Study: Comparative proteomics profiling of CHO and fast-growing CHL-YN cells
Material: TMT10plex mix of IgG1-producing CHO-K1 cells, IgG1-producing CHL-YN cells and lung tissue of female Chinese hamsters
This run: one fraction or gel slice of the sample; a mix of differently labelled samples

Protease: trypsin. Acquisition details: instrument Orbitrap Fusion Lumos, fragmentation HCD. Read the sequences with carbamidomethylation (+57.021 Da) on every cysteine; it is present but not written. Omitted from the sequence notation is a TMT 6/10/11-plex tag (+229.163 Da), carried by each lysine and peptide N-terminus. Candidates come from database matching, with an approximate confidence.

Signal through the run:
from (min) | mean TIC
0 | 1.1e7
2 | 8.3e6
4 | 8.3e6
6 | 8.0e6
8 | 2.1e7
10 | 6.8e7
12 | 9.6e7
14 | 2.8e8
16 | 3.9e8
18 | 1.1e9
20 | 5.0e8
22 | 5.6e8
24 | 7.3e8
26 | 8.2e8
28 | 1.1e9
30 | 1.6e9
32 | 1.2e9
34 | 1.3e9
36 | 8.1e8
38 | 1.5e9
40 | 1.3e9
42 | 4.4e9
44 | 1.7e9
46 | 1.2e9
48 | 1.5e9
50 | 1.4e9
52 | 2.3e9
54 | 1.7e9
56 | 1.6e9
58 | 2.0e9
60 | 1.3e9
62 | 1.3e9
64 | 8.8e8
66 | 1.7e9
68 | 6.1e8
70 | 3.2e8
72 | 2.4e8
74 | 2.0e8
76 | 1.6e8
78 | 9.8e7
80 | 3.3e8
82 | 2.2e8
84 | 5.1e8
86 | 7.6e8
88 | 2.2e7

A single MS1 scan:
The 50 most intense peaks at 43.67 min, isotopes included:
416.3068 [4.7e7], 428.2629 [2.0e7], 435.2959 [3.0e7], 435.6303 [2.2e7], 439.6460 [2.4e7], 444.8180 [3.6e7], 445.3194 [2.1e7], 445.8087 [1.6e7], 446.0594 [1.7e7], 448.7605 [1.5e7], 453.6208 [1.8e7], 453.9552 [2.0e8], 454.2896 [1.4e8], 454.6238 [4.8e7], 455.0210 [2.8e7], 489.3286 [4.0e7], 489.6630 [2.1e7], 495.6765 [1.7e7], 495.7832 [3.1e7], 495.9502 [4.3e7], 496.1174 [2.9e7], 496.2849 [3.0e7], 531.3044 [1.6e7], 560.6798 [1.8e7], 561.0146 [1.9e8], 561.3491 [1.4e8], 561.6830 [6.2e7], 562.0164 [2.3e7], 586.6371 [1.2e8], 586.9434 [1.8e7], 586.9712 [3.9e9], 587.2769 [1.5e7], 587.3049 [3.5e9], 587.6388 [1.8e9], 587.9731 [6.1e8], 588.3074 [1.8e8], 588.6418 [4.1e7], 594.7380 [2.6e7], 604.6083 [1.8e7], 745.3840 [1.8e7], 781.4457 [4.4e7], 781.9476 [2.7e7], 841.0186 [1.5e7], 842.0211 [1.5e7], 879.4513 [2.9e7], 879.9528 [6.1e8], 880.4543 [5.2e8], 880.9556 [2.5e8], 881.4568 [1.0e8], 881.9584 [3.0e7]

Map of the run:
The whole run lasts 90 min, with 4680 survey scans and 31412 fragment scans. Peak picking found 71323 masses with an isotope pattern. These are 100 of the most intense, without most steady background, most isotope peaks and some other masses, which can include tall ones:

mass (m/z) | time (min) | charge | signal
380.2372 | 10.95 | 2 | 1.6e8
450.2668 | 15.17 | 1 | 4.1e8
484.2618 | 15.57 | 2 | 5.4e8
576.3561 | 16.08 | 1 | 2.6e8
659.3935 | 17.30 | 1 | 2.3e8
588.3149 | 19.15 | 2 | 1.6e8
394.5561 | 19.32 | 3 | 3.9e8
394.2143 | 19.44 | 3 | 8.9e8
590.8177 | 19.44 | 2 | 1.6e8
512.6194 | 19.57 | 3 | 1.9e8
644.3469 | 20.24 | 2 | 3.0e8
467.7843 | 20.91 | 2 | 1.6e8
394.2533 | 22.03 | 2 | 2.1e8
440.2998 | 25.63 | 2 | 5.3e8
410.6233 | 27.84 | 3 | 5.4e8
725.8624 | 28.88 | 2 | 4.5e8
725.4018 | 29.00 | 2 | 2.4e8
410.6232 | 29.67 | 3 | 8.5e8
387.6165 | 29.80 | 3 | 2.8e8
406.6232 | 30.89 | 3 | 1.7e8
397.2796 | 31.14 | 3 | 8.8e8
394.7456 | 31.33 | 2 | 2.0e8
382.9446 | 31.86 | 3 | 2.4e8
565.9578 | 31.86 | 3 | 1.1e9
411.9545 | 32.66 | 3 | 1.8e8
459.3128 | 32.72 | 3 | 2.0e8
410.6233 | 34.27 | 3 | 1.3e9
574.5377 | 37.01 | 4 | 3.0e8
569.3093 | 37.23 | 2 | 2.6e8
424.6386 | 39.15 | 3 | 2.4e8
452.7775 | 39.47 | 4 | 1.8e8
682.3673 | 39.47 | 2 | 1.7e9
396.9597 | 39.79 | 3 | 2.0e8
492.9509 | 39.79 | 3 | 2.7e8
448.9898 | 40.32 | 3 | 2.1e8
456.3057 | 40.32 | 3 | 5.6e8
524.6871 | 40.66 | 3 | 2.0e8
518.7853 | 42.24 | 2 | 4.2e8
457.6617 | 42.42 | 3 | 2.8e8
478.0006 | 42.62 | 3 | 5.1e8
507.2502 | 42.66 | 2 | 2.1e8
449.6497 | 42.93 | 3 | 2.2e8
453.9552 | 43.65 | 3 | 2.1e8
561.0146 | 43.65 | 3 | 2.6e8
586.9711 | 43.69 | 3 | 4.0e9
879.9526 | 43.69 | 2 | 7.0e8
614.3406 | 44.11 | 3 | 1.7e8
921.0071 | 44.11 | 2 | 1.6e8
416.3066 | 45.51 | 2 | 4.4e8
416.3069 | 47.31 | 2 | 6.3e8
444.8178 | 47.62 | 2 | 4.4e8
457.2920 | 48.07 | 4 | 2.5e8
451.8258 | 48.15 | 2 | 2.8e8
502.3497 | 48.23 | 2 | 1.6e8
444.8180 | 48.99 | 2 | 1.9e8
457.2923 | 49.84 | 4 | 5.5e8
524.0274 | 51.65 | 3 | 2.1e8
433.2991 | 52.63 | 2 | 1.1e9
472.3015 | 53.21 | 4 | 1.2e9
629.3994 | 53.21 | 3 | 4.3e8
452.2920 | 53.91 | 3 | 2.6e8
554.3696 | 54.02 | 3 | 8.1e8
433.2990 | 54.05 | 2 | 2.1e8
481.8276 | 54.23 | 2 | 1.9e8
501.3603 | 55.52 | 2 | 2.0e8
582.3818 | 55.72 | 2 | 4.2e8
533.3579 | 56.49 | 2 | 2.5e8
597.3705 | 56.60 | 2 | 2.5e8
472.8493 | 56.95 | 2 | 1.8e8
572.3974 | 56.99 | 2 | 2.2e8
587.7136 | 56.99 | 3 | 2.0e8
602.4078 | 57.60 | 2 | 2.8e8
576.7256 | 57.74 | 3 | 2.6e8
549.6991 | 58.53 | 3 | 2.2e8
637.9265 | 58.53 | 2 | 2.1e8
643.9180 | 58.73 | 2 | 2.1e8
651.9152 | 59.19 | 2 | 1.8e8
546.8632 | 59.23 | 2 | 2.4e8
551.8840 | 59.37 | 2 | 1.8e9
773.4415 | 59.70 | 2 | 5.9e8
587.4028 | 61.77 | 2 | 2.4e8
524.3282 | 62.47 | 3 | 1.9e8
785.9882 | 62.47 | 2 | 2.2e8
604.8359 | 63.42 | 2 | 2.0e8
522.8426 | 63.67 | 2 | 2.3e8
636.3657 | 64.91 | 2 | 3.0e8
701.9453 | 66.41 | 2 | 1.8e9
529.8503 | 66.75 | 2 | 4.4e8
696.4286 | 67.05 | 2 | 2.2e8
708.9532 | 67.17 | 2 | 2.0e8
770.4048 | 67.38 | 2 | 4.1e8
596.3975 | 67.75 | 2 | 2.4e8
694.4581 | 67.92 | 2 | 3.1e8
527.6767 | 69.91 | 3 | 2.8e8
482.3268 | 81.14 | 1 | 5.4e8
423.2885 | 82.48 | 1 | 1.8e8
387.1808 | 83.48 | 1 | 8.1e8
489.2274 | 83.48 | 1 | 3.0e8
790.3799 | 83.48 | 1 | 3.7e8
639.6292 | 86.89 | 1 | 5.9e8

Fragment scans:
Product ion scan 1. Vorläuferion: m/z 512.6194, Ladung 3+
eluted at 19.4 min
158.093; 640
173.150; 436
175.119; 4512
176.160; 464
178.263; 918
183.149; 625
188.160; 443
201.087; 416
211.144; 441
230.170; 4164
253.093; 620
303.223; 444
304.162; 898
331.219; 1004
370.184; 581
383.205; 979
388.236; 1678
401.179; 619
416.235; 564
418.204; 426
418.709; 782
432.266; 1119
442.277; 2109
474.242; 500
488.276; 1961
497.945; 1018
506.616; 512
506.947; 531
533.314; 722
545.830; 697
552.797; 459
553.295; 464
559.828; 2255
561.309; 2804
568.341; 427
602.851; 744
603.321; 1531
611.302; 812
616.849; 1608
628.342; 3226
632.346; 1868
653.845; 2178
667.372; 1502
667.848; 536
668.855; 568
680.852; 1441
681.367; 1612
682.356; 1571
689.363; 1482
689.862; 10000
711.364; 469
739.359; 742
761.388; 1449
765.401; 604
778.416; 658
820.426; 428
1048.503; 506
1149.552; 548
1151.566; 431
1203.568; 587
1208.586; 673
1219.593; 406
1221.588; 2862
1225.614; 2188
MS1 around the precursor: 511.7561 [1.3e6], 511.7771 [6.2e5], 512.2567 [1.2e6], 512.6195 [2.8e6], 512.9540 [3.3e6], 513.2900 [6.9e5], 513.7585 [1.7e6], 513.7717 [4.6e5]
Candidate peptides:
* TTEAEKNER, probability 99%
Matched peaks:
158.093; 640 y1-NH3
173.150; 436 n/a
175.119; 4512 y1
176.160; 464 n/a
178.263; 918 n/a
183.149; 625 n/a
188.160; 443 n/a
201.087; 416 n/a
211.144; 441 n/a
230.170; 4164 intact tag
253.093; 620 n/a
303.223; 444 a1
304.162; 898 y2
331.219; 1004 b1
370.184; 581 n/a
383.205; 979 n/a
388.236; 1678 y4²⁺
401.179; 619 y3-NH3
416.235; 564 n/a
418.204; 426 y3
418.709; 782 n/a
432.266; 1119 b2
442.277; 2109 n/a
474.242; 500 n/a
488.276; 1961 y6²⁺
497.945; 1018 n/a
506.616; 512 precursor-H2O³⁺
506.947; 531 precursor-NH3³⁺
533.314; 722 a3
545.830; 697 n/a
552.797; 459 y7²⁺
553.295; 464 y7²⁺ 13C
559.828; 2255 b6²⁺
561.309; 2804 b3
568.341; 427 n/a
602.851; 744 n/a
603.321; 1531 y8²⁺
611.302; 812 n/a
616.849; 1608 b7²⁺
628.342; 3226 n/a
632.346; 1868 b4
653.845; 2178 n/a
667.372; 1502 n/a
667.848; 536 n/a
668.855; 568 n/a
680.852; 1441 n/a
681.367; 1612 b8²⁺
682.356; 1571 n/a
689.363; 1482 n/a
689.862; 10000 n/a
711.364; 469 n/a
739.359; 742 n/a
761.388; 1449 b5
765.401; 604 n/a
778.416; 658 n/a
820.426; 428 n/a
1048.503; 506 n/a
1149.552; 548 n/a
1151.566; 431 n/a
1203.568; 587 n/a
1208.586; 673 n/a
1219.593; 406 n/a
1221.588; 2862 n/a
1225.614; 2188 n/a

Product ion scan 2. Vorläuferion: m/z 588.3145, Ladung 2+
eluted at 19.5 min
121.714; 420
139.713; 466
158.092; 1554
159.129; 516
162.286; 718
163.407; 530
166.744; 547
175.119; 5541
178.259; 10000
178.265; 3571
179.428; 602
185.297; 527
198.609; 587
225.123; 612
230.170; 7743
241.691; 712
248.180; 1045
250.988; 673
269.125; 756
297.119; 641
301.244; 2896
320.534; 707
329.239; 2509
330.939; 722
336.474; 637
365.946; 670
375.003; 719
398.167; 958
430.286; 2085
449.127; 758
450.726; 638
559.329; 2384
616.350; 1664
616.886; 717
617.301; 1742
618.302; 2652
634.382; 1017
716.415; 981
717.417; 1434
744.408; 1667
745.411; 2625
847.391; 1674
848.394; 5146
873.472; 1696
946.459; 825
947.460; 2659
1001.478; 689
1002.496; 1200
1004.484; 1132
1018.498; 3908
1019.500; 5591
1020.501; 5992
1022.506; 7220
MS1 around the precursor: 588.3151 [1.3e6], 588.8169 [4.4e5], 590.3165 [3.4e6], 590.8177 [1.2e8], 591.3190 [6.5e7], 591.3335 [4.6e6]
Candidate peptides:
* VTEGQQER, probability 99%
Matched peaks:
121.714; 420 n/a
139.713; 466 n/a
158.092; 1554 y1-NH3
159.129; 516 n/a
162.286; 718 n/a
163.407; 530 n/a
166.744; 547 n/a
175.119; 5541 y1
178.259; 10000 n/a
178.265; 3571 n/a
179.428; 602 n/a
185.297; 527 n/a
198.609; 587 n/a
225.123; 612 n/a
230.170; 7743 intact tag
241.691; 712 n/a
248.180; 1045 n/a
250.988; 673 n/a
269.125; 756 n/a
297.119; 641 n/a
301.244; 2896 a1
320.534; 707 n/a
329.239; 2509 b1
330.939; 722 n/a
336.474; 637 n/a
365.946; 670 n/a
375.003; 719 n/a
398.167; 958 n/a
430.286; 2085 b2
449.127; 758 n/a
450.726; 638 n/a
559.329; 2384 b3
616.350; 1664 b4
616.886; 717 n/a
617.301; 1742 y5
618.302; 2652 n/a
634.382; 1017 n/a
716.415; 981 a5
717.417; 1434 n/a
744.408; 1667 b5
745.411; 2625 n/a
847.391; 1674 y7
848.394; 5146 n/a
873.472; 1696 n/a
946.459; 825 n/a
947.460; 2659 n/a
1001.478; 689 n/a
1002.496; 1200 n/a
1004.484; 1132 n/a
1018.498; 3908 n/a
1019.500; 5591 n/a
1020.501; 5992 n/a
1022.506; 7220 n/a

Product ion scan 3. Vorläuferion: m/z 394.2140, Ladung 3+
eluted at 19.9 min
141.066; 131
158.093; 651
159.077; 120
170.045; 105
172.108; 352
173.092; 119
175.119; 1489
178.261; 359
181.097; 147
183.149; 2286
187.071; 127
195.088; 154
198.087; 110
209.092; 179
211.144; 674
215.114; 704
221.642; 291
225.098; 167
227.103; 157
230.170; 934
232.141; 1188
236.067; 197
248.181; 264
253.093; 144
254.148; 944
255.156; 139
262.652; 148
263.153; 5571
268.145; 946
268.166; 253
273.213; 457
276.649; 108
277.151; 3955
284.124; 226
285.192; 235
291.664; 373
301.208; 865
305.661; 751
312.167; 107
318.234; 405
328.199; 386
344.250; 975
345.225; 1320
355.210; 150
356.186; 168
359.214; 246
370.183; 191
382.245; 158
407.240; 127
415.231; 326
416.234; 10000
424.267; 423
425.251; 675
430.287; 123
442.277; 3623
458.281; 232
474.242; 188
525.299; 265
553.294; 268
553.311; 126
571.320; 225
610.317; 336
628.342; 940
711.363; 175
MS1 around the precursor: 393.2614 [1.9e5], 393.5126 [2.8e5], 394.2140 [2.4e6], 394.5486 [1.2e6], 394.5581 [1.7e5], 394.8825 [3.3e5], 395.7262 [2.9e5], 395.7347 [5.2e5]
Candidate peptides:
* ADHGEPIGR, probability 99%
Matched peaks:
141.066; 131 n/a
158.093; 651 y1-NH3
159.077; 120 GE-CO internal
170.045; 105 n/a
172.108; 352 n/a
173.092; 119 n/a
175.119; 1489 y1
178.261; 359 n/a
181.097; 147 n/a
183.149; 2286 PI-CO internal
187.071; 127 GE internal
195.088; 154 HG internal
198.087; 110 n/a
209.092; 179 EP-H2O internal
211.144; 674 PI internal
215.114; 704 y2-NH3
221.642; 291 y4²⁺
225.098; 167 DH-CO internal
227.103; 157 EP internal
230.170; 934 intact tag
232.141; 1188 y2
236.067; 197 n/a
248.181; 264 n/a
253.093; 144 DH internal
254.148; 944 n/a
255.156; 139 n/a
262.652; 148 n/a
263.153; 5571 n/a
268.145; 946 b3-H2O²⁺
268.166; 253 PIG internal
273.213; 457 a1
276.649; 108 n/a
277.151; 3955 b3²⁺
284.124; 226 GEP internal
285.192; 235 n/a
291.664; 373 n/a
301.208; 865 b1
305.661; 751 b4²⁺
312.167; 107 n/a
318.234; 405 n/a
328.199; 386 y3-NH3
344.250; 975 n/a
345.225; 1320 y3
355.210; 150 n/a
356.186; 168 n/a
359.214; 246 n/a
370.183; 191 b5²⁺
382.245; 158 n/a
407.240; 127 n/a
415.231; 326 n/a
416.234; 10000 b2
424.267; 423 y4-H2O
425.251; 675 y4-NH3
430.287; 123 n/a
442.277; 3623 y4
458.281; 232 n/a
474.242; 188 n/a
525.299; 265 a3
553.294; 268 b3
553.311; 126 y5-H2O
571.320; 225 y5
610.317; 336 b4
628.342; 940 y6
711.363; 175 n/a

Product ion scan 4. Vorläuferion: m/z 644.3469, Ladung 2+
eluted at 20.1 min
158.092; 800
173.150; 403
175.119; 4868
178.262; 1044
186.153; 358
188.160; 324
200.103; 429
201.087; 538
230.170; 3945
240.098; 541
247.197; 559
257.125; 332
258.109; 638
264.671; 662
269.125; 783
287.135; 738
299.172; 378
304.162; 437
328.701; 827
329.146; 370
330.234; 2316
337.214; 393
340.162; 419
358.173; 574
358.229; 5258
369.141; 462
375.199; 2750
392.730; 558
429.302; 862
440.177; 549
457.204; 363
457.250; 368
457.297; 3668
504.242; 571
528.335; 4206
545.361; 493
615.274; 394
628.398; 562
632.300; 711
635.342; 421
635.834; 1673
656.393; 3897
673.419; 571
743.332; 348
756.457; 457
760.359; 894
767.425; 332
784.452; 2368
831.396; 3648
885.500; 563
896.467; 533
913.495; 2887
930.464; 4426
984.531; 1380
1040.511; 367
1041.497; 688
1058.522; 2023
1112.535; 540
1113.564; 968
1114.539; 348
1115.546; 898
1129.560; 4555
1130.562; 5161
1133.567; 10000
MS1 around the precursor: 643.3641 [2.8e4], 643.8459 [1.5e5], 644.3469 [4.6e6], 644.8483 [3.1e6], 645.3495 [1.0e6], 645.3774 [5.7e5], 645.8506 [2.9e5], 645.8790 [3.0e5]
Candidate peptides:
* QVAQQEAER, probability 99%
Matched peaks:
158.092; 800 y1-NH3
173.150; 403 n/a
175.119; 4868 y1
178.262; 1044 n/a
186.153; 358 n/a
188.160; 324 n/a
200.103; 429 AQ internal
201.087; 538 EA internal
230.170; 3945 intact tag
240.098; 541 QE-H2O internal
247.197; 559 n/a
257.125; 332 QQ internal
258.109; 638 QE internal
264.671; 662 n/a
269.125; 783 n/a
287.135; 738 y2-NH3
299.172; 378 VAQ internal
304.162; 437 y2
328.701; 827 n/a
329.146; 370 QEA internal
330.234; 2316 a1
337.214; 393 n/a
340.162; 419 n/a
358.173; 574 y3-NH3
358.229; 5258 b1
369.141; 462 n/a
375.199; 2750 y3
392.730; 558 n/a
429.302; 862 a2
440.177; 549 n/a
457.204; 363 AQQE internal
457.250; 368 n/a
457.297; 3668 b2
504.242; 571 y4
528.335; 4206 b3
545.361; 493 n/a
615.274; 394 y5-NH3
628.398; 562 a4
632.300; 711 y5
635.342; 421 precursor-H2O²⁺
635.834; 1673 precursor-NH3²⁺
656.393; 3897 b4
673.419; 571 n/a
743.332; 348 y6-NH3
756.457; 457 a5
760.359; 894 y6
767.425; 332 b5-NH3
784.452; 2368 b5
831.396; 3648 y7
885.500; 563 a6
896.467; 533 b6-NH3
913.495; 2887 b6
930.464; 4426 y8
984.531; 1380 b7
1040.511; 367 n/a
1041.497; 688 n/a
1058.522; 2023 n/a
1112.535; 540 n/a
1113.564; 968 b8
1114.539; 348 n/a
1115.546; 898 n/a
1129.560; 4555 n/a
1130.562; 5161 n/a
1133.567; 10000 n/a

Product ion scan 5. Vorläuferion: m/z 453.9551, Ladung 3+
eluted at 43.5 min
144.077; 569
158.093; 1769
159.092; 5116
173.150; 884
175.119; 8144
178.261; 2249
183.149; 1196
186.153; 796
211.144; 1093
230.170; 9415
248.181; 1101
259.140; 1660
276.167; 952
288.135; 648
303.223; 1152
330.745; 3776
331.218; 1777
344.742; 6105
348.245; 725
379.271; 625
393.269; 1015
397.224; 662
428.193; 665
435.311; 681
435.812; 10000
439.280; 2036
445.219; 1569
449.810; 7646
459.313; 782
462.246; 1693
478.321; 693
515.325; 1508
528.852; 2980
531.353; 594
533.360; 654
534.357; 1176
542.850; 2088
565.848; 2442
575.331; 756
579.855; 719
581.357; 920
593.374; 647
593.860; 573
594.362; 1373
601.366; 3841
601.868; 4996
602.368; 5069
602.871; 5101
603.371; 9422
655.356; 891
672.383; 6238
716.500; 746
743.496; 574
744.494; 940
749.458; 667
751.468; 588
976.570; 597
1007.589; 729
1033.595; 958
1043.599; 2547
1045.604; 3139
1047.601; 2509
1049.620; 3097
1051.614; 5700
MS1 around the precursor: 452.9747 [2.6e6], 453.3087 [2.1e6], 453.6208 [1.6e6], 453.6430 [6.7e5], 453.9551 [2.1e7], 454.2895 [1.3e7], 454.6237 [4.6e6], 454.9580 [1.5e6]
Candidate peptides:
* TKPIWTR, probability 99%
Matched peaks:
144.077; 569 n/a
158.093; 1769 y1-NH3
159.092; 5116 Imm-W
173.150; 884 n/a
175.119; 8144 y1
178.261; 2249 n/a
183.149; 1196 n/a
186.153; 796 n/a
211.144; 1093 n/a
230.170; 9415 intact tag
248.181; 1101 n/a
259.140; 1660 y2-NH3
276.167; 952 y2
288.135; 648 n/a
303.223; 1152 a1
330.745; 3776 n/a
331.218; 1777 b1
344.742; 6105 b2²⁺
348.245; 725 n/a
379.271; 625 n/a
393.269; 1015 b3²⁺
397.224; 662 PIW internal
428.193; 665 n/a
435.311; 681 n/a
435.812; 10000 n/a
439.280; 2036 n/a
445.219; 1569 y3-NH3
449.810; 7646 b4²⁺
459.313; 782 n/a
462.246; 1693 y3
478.321; 693 n/a
515.325; 1508 y6²⁺
528.852; 2980 n/a
531.353; 594 n/a
533.360; 654 n/a
534.357; 1176 n/a
542.850; 2088 b5²⁺
565.848; 2442 n/a
575.331; 756 y4
579.855; 719 n/a
581.357; 920 n/a
593.374; 647 b6²⁺
593.860; 573 n/a
594.362; 1373 n/a
601.366; 3841 n/a
601.868; 4996 n/a
602.368; 5069 n/a
602.871; 5101 n/a
603.371; 9422 n/a
655.356; 891 y5-NH3
672.383; 6238 y5
716.500; 746 n/a
743.496; 574 n/a
744.494; 940 n/a
749.458; 667 n/a
751.468; 588 n/a
976.570; 597 n/a
1007.589; 729 n/a
1033.595; 958 n/a
1043.599; 2547 n/a
1045.604; 3139 n/a
1047.601; 2509 n/a
1049.620; 3097 n/a
1051.614; 5700 n/a

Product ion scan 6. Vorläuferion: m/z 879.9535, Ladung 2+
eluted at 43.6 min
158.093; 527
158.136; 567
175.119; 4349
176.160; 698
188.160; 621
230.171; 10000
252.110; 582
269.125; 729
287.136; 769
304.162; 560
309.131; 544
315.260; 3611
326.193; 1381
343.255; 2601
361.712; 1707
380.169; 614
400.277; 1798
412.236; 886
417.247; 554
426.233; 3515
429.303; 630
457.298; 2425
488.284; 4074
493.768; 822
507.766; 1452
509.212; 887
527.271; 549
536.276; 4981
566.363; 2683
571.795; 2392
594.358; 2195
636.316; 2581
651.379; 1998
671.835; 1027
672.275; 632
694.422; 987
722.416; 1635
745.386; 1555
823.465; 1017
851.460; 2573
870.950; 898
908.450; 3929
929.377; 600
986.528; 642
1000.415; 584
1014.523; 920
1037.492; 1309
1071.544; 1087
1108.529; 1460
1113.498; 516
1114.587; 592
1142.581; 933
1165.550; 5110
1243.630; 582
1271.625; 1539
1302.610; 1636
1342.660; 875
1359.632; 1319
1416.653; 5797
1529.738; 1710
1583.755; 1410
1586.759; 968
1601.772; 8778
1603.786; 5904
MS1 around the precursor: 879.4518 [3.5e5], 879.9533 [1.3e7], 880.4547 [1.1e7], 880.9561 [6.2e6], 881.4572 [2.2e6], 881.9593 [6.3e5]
Candidate peptides:
* IGGHGAEYGAEALER, probability 99%
Matched peaks:
158.093; 527 y1-NH3
158.136; 567 n/a
175.119; 4349 y1
176.160; 698 n/a
188.160; 621 n/a
230.171; 10000 intact tag
252.110; 582 GGH internal
269.125; 729 n/a
287.136; 769 y2-NH3
304.162; 560 y2
309.131; 544 GGHG internal
315.260; 3611 a1
326.193; 1381 n/a
343.255; 2601 b1
361.712; 1707 n/a
380.169; 614 n/a
400.277; 1798 b2
412.236; 886 n/a
417.247; 554 y3
426.233; 3515 b7²⁺
429.303; 630 a3
457.298; 2425 b3
488.284; 4074 y4
493.768; 822 n/a
507.766; 1452 b8²⁺
509.212; 887 n/a
527.271; 549 b9-H2O²⁺
536.276; 4981 b9²⁺
566.363; 2683 a4
571.795; 2392 b10²⁺
594.358; 2195 b4
636.316; 2581 b11²⁺
651.379; 1998 b5
671.835; 1027 b12²⁺
672.275; 632 n/a
694.422; 987 a6
722.416; 1635 b6
745.386; 1555 y7
823.465; 1017 a7
851.460; 2573 b7
870.950; 898 precursor-H2O²⁺
908.450; 3929 y8
929.377; 600 n/a
986.528; 642 a8
1000.415; 584 n/a
1014.523; 920 b8
1037.492; 1309 y9
1071.544; 1087 b9
1108.529; 1460 y10
1113.498; 516 n/a
1114.587; 592 a10
1142.581; 933 b10
1165.550; 5110 y11
1243.630; 582 a11
1271.625; 1539 b11
1302.610; 1636 y12
1342.660; 875 b12
1359.632; 1319 y13
1416.653; 5797 y14
1529.738; 1710 n/a
1583.755; 1410 n/a
1586.759; 968 n/a
1601.772; 8778 n/a
1603.786; 5904 n/a

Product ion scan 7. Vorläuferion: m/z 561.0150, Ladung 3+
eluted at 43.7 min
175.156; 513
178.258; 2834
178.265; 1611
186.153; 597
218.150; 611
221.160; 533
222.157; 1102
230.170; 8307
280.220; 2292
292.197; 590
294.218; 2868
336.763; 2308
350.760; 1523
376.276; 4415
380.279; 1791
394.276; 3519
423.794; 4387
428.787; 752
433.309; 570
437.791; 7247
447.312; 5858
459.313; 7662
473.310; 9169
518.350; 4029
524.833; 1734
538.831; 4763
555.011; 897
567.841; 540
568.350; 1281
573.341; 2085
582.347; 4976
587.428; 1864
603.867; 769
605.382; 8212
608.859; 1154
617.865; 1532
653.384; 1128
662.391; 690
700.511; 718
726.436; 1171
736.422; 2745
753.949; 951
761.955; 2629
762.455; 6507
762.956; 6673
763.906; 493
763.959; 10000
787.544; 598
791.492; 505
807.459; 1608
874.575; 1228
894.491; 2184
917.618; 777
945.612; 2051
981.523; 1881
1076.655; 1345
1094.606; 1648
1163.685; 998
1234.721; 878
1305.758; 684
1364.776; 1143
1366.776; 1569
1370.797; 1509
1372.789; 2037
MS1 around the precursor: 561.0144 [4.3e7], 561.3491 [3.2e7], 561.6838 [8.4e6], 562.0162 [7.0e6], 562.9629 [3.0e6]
Candidate peptides:
* KLSSAMSAAK, probability 99%
Matched peaks:
175.156; 513 n/a
178.258; 2834 n/a
178.265; 1611 n/a
186.153; 597 n/a
218.150; 611 n/a
221.160; 533 n/a
222.157; 1102 n/a
230.170; 8307 intact tag
280.220; 2292 n/a
292.197; 590 n/a
294.218; 2868 b1²⁺
336.763; 2308 n/a
350.760; 1523 b2²⁺
376.276; 4415 y1
380.279; 1791 n/a
394.276; 3519 b3²⁺
423.794; 4387 n/a
428.787; 752 b4-H2O²⁺
433.309; 570 n/a
437.791; 7247 b4²⁺
447.312; 5858 y2
459.313; 7662 n/a
473.310; 9169 b5²⁺
518.350; 4029 y3
524.833; 1734 n/a
538.831; 4763 b6²⁺
555.011; 897 precursor-H2O³⁺
567.841; 540 n/a
568.350; 1281 n/a
573.341; 2085 b7-H2O²⁺
582.347; 4976 b7²⁺
587.428; 1864 b1
603.867; 769 n/a
605.382; 8212 y4
608.859; 1154 b8-H2O²⁺
617.865; 1532 b8²⁺
653.384; 1128 b9²⁺
662.391; 690 n/a
700.511; 718 b2
726.436; 1171 n/a
736.422; 2745 y5
753.949; 951 n/a
761.955; 2629 n/a
762.455; 6507 n/a
762.956; 6673 n/a
763.906; 493 n/a
763.959; 10000 n/a
787.544; 598 b3
791.492; 505 n/a
807.459; 1608 y6
874.575; 1228 b4
894.491; 2184 y7
917.618; 777 a5
945.612; 2051 b5
981.523; 1881 y8
1076.655; 1345 b6
1094.606; 1648 y9
1163.685; 998 b7
1234.721; 878 b8
1305.758; 684 b9
1364.776; 1143 n/a
1366.776; 1569 n/a
1370.797; 1509 n/a
1372.789; 2037 n/a

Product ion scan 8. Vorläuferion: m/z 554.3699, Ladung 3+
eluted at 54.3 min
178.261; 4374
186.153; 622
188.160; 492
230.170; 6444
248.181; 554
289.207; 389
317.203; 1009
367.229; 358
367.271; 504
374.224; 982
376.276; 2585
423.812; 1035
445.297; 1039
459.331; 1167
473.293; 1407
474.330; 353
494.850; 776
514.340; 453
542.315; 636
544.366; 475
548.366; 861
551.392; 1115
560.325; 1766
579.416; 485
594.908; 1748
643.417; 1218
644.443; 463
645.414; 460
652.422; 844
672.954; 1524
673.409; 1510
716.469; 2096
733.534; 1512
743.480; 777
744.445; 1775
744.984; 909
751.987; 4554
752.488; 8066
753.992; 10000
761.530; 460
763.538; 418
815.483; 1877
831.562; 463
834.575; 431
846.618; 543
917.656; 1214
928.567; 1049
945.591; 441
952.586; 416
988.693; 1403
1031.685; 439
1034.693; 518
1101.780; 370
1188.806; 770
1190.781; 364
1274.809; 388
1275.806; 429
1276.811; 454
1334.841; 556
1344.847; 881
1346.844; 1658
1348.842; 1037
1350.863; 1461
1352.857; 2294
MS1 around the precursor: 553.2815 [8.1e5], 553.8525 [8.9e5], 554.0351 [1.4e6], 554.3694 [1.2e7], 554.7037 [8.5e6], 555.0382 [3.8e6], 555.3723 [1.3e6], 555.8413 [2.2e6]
Candidate peptides:
* SGVSLAALKK, probability 99%
Matched peaks:
178.261; 4374 n/a
186.153; 622 n/a
188.160; 492 n/a
230.170; 6444 intact tag
248.181; 554 n/a
289.207; 389 a1
317.203; 1009 b1
367.229; 358 n/a
367.271; 504 y2²⁺
374.224; 982 b2
376.276; 2585 y1
423.812; 1035 y3²⁺
445.297; 1039 a3
459.331; 1167 y4²⁺
473.293; 1407 b3
474.330; 353 n/a
494.850; 776 y5²⁺
514.340; 453 n/a
542.315; 636 b4-H2O
544.366; 475 n/a
548.366; 861 precursor-H2O³⁺
551.392; 1115 y6²⁺
560.325; 1766 b4
579.416; 485 n/a
594.908; 1748 y7²⁺
643.417; 1218 b9²⁺
644.443; 463 y8²⁺
645.414; 460 a5
652.422; 844 n/a
672.954; 1524 y9²⁺
673.409; 1510 b5
716.469; 2096 n/a
733.534; 1512 y2
743.480; 777 n/a
744.445; 1775 b6
744.984; 909 n/a
751.987; 4554 n/a
752.488; 8066 n/a
753.992; 10000 n/a
761.530; 460 n/a
763.538; 418 n/a
815.483; 1877 b7
831.562; 463 n/a
834.575; 431 n/a
846.618; 543 y3
917.656; 1214 y4
928.567; 1049 b8
945.591; 441 n/a
952.586; 416 n/a
988.693; 1403 y5
1031.685; 439 n/a
1034.693; 518 n/a
1101.780; 370 y6
1188.806; 770 y7
1190.781; 364 n/a
1274.809; 388 n/a
1275.806; 429 n/a
1276.811; 454 n/a
1334.841; 556 n/a
1344.847; 881 n/a
1346.844; 1658 n/a
1348.842; 1037 n/a
1350.863; 1461 n/a
1352.857; 2294 n/a

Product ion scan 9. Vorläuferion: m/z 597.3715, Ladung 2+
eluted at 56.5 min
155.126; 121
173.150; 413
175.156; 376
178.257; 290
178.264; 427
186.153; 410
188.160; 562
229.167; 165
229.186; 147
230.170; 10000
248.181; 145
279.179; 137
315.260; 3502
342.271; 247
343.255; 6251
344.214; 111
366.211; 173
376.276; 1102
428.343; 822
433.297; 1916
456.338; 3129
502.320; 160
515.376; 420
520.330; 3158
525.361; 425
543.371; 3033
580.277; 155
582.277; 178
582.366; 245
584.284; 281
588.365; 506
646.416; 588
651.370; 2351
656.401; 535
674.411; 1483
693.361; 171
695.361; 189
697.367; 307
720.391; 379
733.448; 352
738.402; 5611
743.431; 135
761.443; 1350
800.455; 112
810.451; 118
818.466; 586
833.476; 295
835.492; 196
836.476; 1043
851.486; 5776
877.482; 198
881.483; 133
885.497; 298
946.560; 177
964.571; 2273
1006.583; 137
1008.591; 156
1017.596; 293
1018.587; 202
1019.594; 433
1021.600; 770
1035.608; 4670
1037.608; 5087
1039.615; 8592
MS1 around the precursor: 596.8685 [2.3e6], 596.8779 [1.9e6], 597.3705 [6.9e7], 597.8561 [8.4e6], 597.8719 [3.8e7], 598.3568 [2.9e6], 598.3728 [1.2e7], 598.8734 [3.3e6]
Candidate peptides:
* LLSMSGK, probability 99%
Matched peaks:
155.126; 121 n/a
173.150; 413 n/a
175.156; 376 n/a
178.257; 290 n/a
178.264; 427 n/a
186.153; 410 n/a
188.160; 562 n/a
229.167; 165 n/a
229.186; 147 n/a
230.170; 10000 intact tag
248.181; 145 n/a
279.179; 137 n/a
315.260; 3502 a1
342.271; 247 n/a
343.255; 6251 b1
344.214; 111 n/a
366.211; 173 n/a
376.276; 1102 y1
428.343; 822 a2
433.297; 1916 y2
456.338; 3129 b2
502.320; 160 y3-H2O
515.376; 420 a3
520.330; 3158 y3
525.361; 425 b3-H2O
543.371; 3033 b3
580.277; 155 n/a
582.277; 178 n/a
582.366; 245 n/a
584.284; 281 n/a
588.365; 506 precursor-H2O²⁺
646.416; 588 a4
651.370; 2351 y4
656.401; 535 b4-H2O
674.411; 1483 b4
693.361; 171 n/a
695.361; 189 n/a
697.367; 307 n/a
720.391; 379 y5-H2O
733.448; 352 a5
738.402; 5611 y5
743.431; 135 b5-H2O
761.443; 1350 b5
800.455; 112 b6-H2O
810.451; 118 n/a
818.466; 586 b6
833.476; 295 y6-H2O
835.492; 196 n/a
836.476; 1043 n/a
851.486; 5776 y6
877.482; 198 n/a
881.483; 133 n/a
885.497; 298 n/a
946.560; 177 n/a
964.571; 2273 n/a
1006.583; 137 n/a
1008.591; 156 n/a
1017.596; 293 n/a
1018.587; 202 n/a
1019.594; 433 n/a
1021.600; 770 n/a
1035.608; 4670 n/a
1037.608; 5087 n/a
1039.615; 8592 n/a

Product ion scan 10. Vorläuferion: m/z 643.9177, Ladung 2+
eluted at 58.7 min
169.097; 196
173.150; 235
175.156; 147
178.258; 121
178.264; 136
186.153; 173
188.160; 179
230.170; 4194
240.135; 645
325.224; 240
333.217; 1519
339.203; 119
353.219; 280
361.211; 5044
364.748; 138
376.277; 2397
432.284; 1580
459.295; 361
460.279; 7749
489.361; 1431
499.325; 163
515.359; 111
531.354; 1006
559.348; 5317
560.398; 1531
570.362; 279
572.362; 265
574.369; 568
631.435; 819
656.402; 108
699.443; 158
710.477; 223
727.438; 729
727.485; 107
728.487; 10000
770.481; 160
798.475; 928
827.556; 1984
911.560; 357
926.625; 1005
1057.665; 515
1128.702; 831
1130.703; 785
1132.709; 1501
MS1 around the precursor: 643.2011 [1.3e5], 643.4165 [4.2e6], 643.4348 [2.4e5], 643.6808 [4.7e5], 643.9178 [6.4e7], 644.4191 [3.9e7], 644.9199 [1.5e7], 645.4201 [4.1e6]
Candidate peptides:
* MVVPAALK, probability 99%
Matched peaks:
169.097; 196 PA internal
173.150; 235 n/a
175.156; 147 n/a
178.258; 121 n/a
178.264; 136 n/a
186.153; 173 n/a
188.160; 179 n/a
230.170; 4194 intact tag
240.135; 645 PAA internal
325.224; 240 n/a
333.217; 1519 a1
339.203; 119 VPAA internal
353.219; 280 PAAL internal
361.211; 5044 b1
364.748; 138 y5²⁺
376.277; 2397 y1
432.284; 1580 a2
459.295; 361 n/a
460.279; 7749 b2
489.361; 1431 y2
499.325; 163 n/a
515.359; 111 n/a
531.354; 1006 a3
559.348; 5317 b3
560.398; 1531 y3
570.362; 279 n/a
572.362; 265 n/a
574.369; 568 n/a
631.435; 819 y4
656.402; 108 b4
699.443; 158 a5
710.477; 223 n/a
727.438; 729 b5
727.485; 107 n/a
728.487; 10000 y5
770.481; 160 a6
798.475; 928 b6
827.556; 1984 y6
911.560; 357 b7
926.625; 1005 y7
1057.665; 515 n/a
1128.702; 831 n/a
1130.703; 785 n/a
1132.709; 1501 n/a

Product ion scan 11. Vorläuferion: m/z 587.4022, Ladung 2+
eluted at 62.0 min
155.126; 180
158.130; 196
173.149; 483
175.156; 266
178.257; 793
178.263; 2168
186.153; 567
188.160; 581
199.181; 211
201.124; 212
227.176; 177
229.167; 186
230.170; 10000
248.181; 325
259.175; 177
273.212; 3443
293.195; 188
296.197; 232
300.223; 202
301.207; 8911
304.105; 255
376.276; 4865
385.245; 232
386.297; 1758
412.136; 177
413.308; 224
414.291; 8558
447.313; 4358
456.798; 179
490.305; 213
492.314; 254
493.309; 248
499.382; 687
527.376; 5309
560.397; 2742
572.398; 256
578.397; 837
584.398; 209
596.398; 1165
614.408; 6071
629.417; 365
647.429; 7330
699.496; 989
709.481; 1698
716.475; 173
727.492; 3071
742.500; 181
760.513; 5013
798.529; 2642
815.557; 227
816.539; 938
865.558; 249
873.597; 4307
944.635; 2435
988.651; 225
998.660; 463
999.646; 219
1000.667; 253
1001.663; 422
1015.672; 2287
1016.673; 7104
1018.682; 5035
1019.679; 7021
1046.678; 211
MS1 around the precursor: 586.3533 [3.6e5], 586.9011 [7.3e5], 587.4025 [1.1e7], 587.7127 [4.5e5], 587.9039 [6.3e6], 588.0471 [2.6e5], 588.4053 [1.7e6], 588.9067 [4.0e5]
Candidate peptides:
* ALLSLAK, probability 99%
Matched peaks:
155.126; 180 n/a
158.130; 196 n/a
173.149; 483 n/a
175.156; 266 n/a
178.257; 793 n/a
178.263; 2168 n/a
186.153; 567 n/a
188.160; 581 n/a
199.181; 211 LL-CO internal
201.124; 212 LS internal
227.176; 177 LL internal
229.167; 186 n/a
230.170; 10000 intact tag
248.181; 325 n/a
259.175; 177 n/a
273.212; 3443 a1
293.195; 188 n/a
296.197; 232 n/a
300.223; 202 n/a
301.207; 8911 b1
304.105; 255 n/a
376.276; 4865 y1
385.245; 232 LSLA internal
386.297; 1758 a2
412.136; 177 n/a
413.308; 224 n/a
414.291; 8558 b2
447.313; 4358 y2
456.798; 179 n/a
490.305; 213 n/a
492.314; 254 n/a
493.309; 248 n/a
499.382; 687 a3
527.376; 5309 b3
560.397; 2742 y3
572.398; 256 n/a
578.397; 837 precursor-H2O²⁺
584.398; 209 n/a
596.398; 1165 b4-H2O
614.408; 6071 b4
629.417; 365 y4-H2O
647.429; 7330 y4
699.496; 989 a5
709.481; 1698 b5-H2O
716.475; 173 n/a
727.492; 3071 b5
742.500; 181 y5-H2O
760.513; 5013 y5
798.529; 2642 b6
815.557; 227 n/a
816.539; 938 n/a
865.558; 249 n/a
873.597; 4307 y6
944.635; 2435 n/a
988.651; 225 n/a
998.660; 463 n/a
999.646; 219 n/a
1000.667; 253 n/a
1001.663; 422 n/a
1015.672; 2287 n/a
1016.673; 7104 n/a
1018.682; 5035 n/a
1019.679; 7021 n/a
1046.678; 211 n/a

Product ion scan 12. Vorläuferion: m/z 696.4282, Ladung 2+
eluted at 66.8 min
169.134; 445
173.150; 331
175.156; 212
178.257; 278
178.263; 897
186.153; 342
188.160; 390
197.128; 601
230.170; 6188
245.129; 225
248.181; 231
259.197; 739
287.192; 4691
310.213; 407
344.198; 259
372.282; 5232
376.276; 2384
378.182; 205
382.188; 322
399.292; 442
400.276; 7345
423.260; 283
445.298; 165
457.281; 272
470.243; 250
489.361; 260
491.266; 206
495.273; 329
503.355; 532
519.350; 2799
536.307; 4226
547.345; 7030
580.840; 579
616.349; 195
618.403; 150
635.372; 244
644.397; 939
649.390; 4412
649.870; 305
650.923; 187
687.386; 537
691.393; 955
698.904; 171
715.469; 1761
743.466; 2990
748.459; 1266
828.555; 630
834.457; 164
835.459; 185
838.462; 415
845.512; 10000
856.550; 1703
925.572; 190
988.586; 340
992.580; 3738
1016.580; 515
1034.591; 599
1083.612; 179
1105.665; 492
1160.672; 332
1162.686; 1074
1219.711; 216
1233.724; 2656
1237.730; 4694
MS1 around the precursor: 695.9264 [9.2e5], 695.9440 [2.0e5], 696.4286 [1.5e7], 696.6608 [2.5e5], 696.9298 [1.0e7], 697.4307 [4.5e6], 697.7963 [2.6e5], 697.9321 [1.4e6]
Candidate peptides:
* GIFPVLCK, probability 99%
Matched peaks:
169.134; 445 PV-CO internal
173.150; 331 n/a
175.156; 212 n/a
178.257; 278 n/a
178.263; 897 n/a
186.153; 342 n/a
188.160; 390 n/a
197.128; 601 PV internal
230.170; 6188 intact tag
245.129; 225 FP internal
248.181; 231 n/a
259.197; 739 a1
287.192; 4691 b1
310.213; 407 PVL internal
344.198; 259 FPV internal
372.282; 5232 a2
376.276; 2384 y1
378.182; 205 n/a
382.188; 322 n/a
399.292; 442 n/a
400.276; 7345 b2
423.260; 283 y5²⁺
445.298; 165 n/a
457.281; 272 IFPV internal
470.243; 250 PVLC internal
489.361; 260 n/a
491.266; 206 n/a
495.273; 329 n/a
503.355; 532 n/a
519.350; 2799 a3
536.307; 4226 y2
547.345; 7030 b3
580.840; 579 n/a
616.349; 195 n/a
618.403; 150 n/a
635.372; 244 n/a
644.397; 939 b4
649.390; 4412 y3
649.870; 305 n/a
650.923; 187 n/a
687.386; 537 n/a
691.393; 955 n/a
698.904; 171 n/a
715.469; 1761 a5
743.466; 2990 b5
748.459; 1266 y4
828.555; 630 a6
834.457; 164 n/a
835.459; 185 n/a
838.462; 415 n/a
845.512; 10000 y5
856.550; 1703 b6
925.572; 190 n/a
988.586; 340 a7
992.580; 3738 y6
1016.580; 515 b7
1034.591; 599 n/a
1083.612; 179 n/a
1105.665; 492 y7
1160.672; 332 n/a
1162.686; 1074 n/a
1219.711; 216 n/a
1233.724; 2656 n/a
1237.730; 4694 n/a

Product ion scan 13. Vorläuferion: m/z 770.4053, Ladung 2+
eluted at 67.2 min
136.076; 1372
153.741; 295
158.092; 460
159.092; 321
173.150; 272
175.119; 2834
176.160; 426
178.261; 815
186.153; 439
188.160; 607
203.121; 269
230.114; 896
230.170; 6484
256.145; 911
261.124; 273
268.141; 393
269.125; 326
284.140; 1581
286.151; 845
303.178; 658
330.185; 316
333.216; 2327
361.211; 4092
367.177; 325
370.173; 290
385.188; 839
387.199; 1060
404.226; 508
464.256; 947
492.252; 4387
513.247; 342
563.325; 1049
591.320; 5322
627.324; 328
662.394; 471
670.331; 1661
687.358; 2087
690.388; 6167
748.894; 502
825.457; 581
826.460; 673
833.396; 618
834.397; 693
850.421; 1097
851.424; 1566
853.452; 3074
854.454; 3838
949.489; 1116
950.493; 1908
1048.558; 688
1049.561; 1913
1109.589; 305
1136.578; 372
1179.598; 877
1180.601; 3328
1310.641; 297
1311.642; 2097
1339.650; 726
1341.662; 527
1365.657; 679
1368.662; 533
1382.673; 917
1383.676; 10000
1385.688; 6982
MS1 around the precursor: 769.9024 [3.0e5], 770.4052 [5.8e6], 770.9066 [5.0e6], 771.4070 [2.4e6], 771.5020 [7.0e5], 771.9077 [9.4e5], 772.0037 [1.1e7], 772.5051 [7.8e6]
Candidate peptides:
* MMVVYPWTQR, probability 99%
Matched peaks:
136.076; 1372 Imm-Y
153.741; 295 n/a
158.092; 460 y1-NH3
159.092; 321 Imm-W
173.150; 272 n/a
175.119; 2834 y1
176.160; 426 n/a
178.261; 815 n/a
186.153; 439 n/a
188.160; 607 n/a
203.121; 269 n/a
230.114; 896 TQ internal
230.170; 6484 intact tag
256.145; 911 PW-CO internal
261.124; 273 YP internal
268.141; 393 n/a
269.125; 326 n/a
284.140; 1581 PW internal
286.151; 845 y2-NH3
303.178; 658 y2
330.185; 316 MVV internal
333.216; 2327 a1
361.211; 4092 b1
367.177; 325 PWT-H2O internal
370.173; 290 n/a
385.188; 839 PWT internal
387.199; 1060 y3-NH3
404.226; 508 y3
464.256; 947 a2
492.252; 4387 b2
513.247; 342 PWTQ internal
563.325; 1049 a3
591.320; 5322 b3
627.324; 328 n/a
662.394; 471 a4
670.331; 1661 y5-NH3
687.358; 2087 y5
690.388; 6167 b4
748.894; 502 n/a
825.457; 581 a5
826.460; 673 n/a
833.396; 618 y6-NH3
834.397; 693 n/a
850.421; 1097 y6
851.424; 1566 n/a
853.452; 3074 b5
854.454; 3838 n/a
949.489; 1116 y7
950.493; 1908 n/a
1048.558; 688 y8
1049.561; 1913 n/a
1109.589; 305 n/a
1136.578; 372 b7
1179.598; 877 y9
1180.601; 3328 n/a
1310.641; 297 n/a
1311.642; 2097 n/a
1339.650; 726 n/a
1341.662; 527 n/a
1365.657; 679 n/a
1368.662; 533 n/a
1382.673; 917 n/a
1383.676; 10000 n/a
1385.688; 6982 n/a

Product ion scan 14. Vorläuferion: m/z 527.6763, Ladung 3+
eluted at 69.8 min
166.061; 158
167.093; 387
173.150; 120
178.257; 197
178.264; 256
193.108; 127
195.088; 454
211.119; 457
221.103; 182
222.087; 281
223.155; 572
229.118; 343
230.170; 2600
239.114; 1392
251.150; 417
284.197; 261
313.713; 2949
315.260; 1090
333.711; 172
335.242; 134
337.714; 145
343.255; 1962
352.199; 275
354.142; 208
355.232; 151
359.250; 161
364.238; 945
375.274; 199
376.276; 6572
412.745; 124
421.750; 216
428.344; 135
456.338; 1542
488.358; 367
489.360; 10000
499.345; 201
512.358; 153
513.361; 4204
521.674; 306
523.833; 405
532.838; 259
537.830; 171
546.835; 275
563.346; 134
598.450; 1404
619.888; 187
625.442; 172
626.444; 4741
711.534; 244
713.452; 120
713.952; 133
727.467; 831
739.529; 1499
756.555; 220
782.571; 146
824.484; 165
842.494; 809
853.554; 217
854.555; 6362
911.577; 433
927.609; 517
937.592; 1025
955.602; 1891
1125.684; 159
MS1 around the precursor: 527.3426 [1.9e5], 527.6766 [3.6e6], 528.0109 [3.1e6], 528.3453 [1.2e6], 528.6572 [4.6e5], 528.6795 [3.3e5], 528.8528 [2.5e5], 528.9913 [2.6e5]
Candidate peptides:
* ILGLLDTHLK, probability 99%
Matched peaks:
166.061; 158 n/a
167.093; 387 n/a
173.150; 120 n/a
178.257; 197 n/a
178.264; 256 n/a
193.108; 127 n/a
195.088; 454 n/a
211.119; 457 TH-CO internal
221.103; 182 TH-H2O internal
222.087; 281 n/a
223.155; 572 HL-CO internal
229.118; 343 LD internal
230.170; 2600 intact tag
239.114; 1392 TH internal
251.150; 417 HL internal
284.197; 261 LGL internal
313.713; 2949 y3²⁺
315.260; 1090 a1
333.711; 172 n/a
335.242; 134 n/a
337.714; 145 n/a
343.255; 1962 b1
352.199; 275 THL internal
354.142; 208 DTH internal
355.232; 151 y4-H2O²⁺
359.250; 161 y1-NH3
364.238; 945 y4²⁺
375.274; 199 n/a
376.276; 6572 y1
412.745; 124 y5-H2O²⁺
421.750; 216 y5²⁺
428.344; 135 a2
456.338; 1542 b2
488.358; 367 n/a
489.360; 10000 y2
499.345; 201 n/a
512.358; 153 n/a
513.361; 4204 b3
521.674; 306 precursor-H2O³⁺
523.833; 405 n/a
532.838; 259 n/a
537.830; 171 b8-H2O²⁺
546.835; 275 b8²⁺
563.346; 134 y8²⁺
598.450; 1404 a4
619.888; 187 y9²⁺
625.442; 172 n/a
626.444; 4741 b4
711.534; 244 a5
713.452; 120 n/a
713.952; 133 n/a
727.467; 831 y4
739.529; 1499 b5
756.555; 220 n/a
782.571; 146 n/a
824.484; 165 y5-H2O
842.494; 809 y5
853.554; 217 n/a
854.555; 6362 b6
911.577; 433 n/a
927.609; 517 a7
937.592; 1025 b7-H2O
955.602; 1891 b7
1125.684; 159 y8

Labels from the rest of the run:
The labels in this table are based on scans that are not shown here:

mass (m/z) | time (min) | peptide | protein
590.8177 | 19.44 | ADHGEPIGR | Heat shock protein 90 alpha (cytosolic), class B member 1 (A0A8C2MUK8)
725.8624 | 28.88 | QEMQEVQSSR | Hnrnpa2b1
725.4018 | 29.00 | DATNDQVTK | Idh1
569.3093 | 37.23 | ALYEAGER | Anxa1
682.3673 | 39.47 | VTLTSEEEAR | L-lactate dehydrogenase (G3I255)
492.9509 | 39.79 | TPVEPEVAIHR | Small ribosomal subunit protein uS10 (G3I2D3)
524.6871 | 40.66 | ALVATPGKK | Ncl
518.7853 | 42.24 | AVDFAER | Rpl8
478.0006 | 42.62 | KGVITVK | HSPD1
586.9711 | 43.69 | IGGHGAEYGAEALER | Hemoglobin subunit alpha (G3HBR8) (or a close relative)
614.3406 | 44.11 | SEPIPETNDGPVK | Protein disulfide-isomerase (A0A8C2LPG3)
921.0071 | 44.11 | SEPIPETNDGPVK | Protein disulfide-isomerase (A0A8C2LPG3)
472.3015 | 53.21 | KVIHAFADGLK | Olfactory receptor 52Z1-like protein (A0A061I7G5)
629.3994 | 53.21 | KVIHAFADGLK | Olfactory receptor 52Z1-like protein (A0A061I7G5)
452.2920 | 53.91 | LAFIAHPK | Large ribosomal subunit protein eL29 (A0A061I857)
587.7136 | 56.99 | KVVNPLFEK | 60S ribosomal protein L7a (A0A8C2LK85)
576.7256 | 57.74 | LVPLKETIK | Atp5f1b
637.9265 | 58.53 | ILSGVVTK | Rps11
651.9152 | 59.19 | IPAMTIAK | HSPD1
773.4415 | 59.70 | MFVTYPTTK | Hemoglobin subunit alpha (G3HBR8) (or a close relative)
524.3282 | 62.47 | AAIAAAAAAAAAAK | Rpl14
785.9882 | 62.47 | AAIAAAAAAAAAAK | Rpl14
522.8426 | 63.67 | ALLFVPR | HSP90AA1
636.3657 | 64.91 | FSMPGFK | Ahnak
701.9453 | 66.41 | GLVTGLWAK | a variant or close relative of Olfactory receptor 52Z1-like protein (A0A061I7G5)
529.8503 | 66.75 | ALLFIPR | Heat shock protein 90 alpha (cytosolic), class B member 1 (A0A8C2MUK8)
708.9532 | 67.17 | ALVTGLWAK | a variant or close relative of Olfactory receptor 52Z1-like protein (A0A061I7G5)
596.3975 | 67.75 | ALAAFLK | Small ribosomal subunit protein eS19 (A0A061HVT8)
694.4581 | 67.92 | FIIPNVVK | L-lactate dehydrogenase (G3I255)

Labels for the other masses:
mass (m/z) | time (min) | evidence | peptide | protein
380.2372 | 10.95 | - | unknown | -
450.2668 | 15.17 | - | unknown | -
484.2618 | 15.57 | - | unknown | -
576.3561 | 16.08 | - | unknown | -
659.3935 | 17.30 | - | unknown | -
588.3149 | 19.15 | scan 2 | VTEGQQER | Trim28
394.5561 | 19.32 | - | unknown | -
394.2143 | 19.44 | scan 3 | ADHGEPIGR | Heat shock protein 90 alpha (cytosolic), class B member 1 (A0A8C2MUK8)
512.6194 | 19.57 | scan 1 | TTEAEKNER | Msn
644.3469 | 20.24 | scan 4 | QVAQQEAER | Phb
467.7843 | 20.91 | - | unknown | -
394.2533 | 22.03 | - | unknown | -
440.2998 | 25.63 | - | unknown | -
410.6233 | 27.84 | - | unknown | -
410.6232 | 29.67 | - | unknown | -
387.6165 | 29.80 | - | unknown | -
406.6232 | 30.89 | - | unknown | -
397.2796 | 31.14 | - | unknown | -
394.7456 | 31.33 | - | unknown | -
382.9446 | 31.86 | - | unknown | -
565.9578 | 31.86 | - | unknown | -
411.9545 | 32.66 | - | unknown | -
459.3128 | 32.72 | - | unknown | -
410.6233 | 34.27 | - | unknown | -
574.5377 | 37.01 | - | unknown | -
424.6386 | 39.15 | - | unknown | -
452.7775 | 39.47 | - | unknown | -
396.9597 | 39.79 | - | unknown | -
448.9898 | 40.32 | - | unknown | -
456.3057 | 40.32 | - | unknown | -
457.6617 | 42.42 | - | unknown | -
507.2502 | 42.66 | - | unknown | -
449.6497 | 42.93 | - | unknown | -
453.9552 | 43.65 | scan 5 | TKPIWTR | HSP90AA1
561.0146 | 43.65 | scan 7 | KLSSAMSAAK | Mdh1
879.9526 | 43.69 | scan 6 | IGGHGAEYGAEALER | Hemoglobin subunit alpha (G3HBR8) (or a close relative)
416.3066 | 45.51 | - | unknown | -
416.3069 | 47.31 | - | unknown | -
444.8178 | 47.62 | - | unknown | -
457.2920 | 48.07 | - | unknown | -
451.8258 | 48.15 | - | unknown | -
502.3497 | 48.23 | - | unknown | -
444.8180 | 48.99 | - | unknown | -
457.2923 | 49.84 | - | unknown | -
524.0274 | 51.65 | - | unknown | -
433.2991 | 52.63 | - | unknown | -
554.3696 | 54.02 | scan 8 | SGVSLAALKK | Histone H2A type 1 (G3HDT6)
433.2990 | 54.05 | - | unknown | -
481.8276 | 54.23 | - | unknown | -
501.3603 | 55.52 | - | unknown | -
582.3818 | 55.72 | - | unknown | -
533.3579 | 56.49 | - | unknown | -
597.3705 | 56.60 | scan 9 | LLSMSGK | Nucleophosmin (A0A8C2LDB4)
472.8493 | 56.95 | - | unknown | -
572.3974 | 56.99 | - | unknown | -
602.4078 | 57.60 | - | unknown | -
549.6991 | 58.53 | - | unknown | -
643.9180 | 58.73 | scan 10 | MVVPAALK | Rpl13a
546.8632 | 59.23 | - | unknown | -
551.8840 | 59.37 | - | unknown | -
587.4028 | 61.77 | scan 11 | ALLSLAK | Anxa1
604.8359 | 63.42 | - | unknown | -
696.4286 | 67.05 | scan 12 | GIFPVLCK | Pkm
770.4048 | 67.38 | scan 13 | MMVVYPWTQR | Olfactory receptor 52Z1-like protein (A0A061I7G5)
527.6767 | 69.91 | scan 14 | ILGLLDTHLK | Elongation factor 1-gamma (A0A061IC58)
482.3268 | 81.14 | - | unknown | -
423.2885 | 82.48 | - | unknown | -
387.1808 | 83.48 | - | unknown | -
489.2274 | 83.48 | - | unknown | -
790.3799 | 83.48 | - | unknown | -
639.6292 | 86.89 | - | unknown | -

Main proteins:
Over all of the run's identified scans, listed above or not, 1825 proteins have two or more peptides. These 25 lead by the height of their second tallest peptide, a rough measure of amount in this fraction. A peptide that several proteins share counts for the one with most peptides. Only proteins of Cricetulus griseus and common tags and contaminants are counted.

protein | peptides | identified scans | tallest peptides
Hemoglobin subunit alpha (LOC113836650, G3HBR8) | 7 | 30 | 4.0e9 5.9e8 8.3e6
Heat shock protein 90 alpha (cytosolic), class B member 1 (LOC100754792, A0A8C2MUK8) | 18 | 30 | 8.9e8 4.4e8 2.8e7
Olfactory receptor 52Z1-like protein (H671_3g10101, A0A061I7G5) | 16 | 54 | 1.8e9 4.3e8 4.1e8
L-lactate dehydrogenase (I79_017480, G3I255) | 9 | 18 | 1.7e9 3.1e8 6.6e7
Annexin (Anxa1, G3I5L3) | 6 | 7 | 2.6e8 2.4e8 9.1e6
Actin, cytoplasmic 1 (ACTB, P48975) | 18 | 33 | 8.7e8 2.1e8 1.3e8
Heat shock protein HSP 90-alpha (HSP90AA1, P46633) | 19 | 28 | 2.3e8 2.1e8 1.4e8
60 kDa heat shock protein, mitochondrial (HSPD1, P18687) | 20 | 28 | 5.1e8 1.8e8 4.3e7
Moesin (Msn, A0A8C2N5H4) | 22 | 28 | 1.9e8 1.4e8 1.2e8
ATP synthase subunit beta (Atp5f1b, A0A8C2MCJ6) | 11 | 22 | 2.6e8 1.1e8 1.3e7
60S ribosomal protein L6 (LOC100770677, A0A3L7HPP8) | 9 | 18 | 2.8e8 1.1e8 1.1e8
Neuroblast differentiation-associated protein AHNAK isoform X20 (Ahnak, A0A9J7GVT0) | 31 | 46 | 3.0e8 1.0e8 3.9e7
Fructose-bisphosphate aldolase (Aldoa, A0A061IB69) | 13 | 15 | 1.1e8 9.9e7 1.4e7
Large ribosomal subunit protein uL2 (Rpl8, A0A8C2QD22) | 9 | 15 | 4.2e8 8.6e7 5.2e7
Nucleolin (Ncl, A0A8C2QPD9) | 32 | 48 | 2.0e8 8.4e7 5.6e7
Tubulin beta-5 chain (TUBB5, P69893) | 14 | 34 | 1.1e8 8.4e7 1.5e7
Peroxiredoxin-6 (Prdx6, A0A8C2LBB3) | 10 | 15 | 9.1e7 8.1e7 2.0e7
Histone H2A type 1 (I79_008702, G3HDT6) | 55 | 86 | 8.1e8 8.0e7 7.5e7
Elongation factor 1-gamma (H671_3g9663, A0A061IC58) | 7 | 10 | 2.8e8 7.9e7 4.1e6
Elongation factor 2 (EEF2, P09445) | 16 | 34 | 8.5e7 6.3e7 5.0e7
60S ribosomal protein L32 (Rpl32, A0A3L7H9B1) | 7 | 10 | 1.1e8 6.3e7 1.3e7
Serpin H1 (A0A8C2N2D8) | 10 | 19 | 7.5e7 5.7e7 1.5e7
Large ribosomal subunit protein uL4 (Rpl4, A0A9J7FZF7) | 23 | 37 | 7.6e7 5.5e7 3.0e7
Protein disulfide-isomerase (A0A8C2LPG3) | 11 | 21 | 1.7e8 5.5e7 2.8e7
Stress-70 protein, mitochondrial (HSPA9, O35501) | 12 | 20 | 7.3e7 5.1e7 5.0e7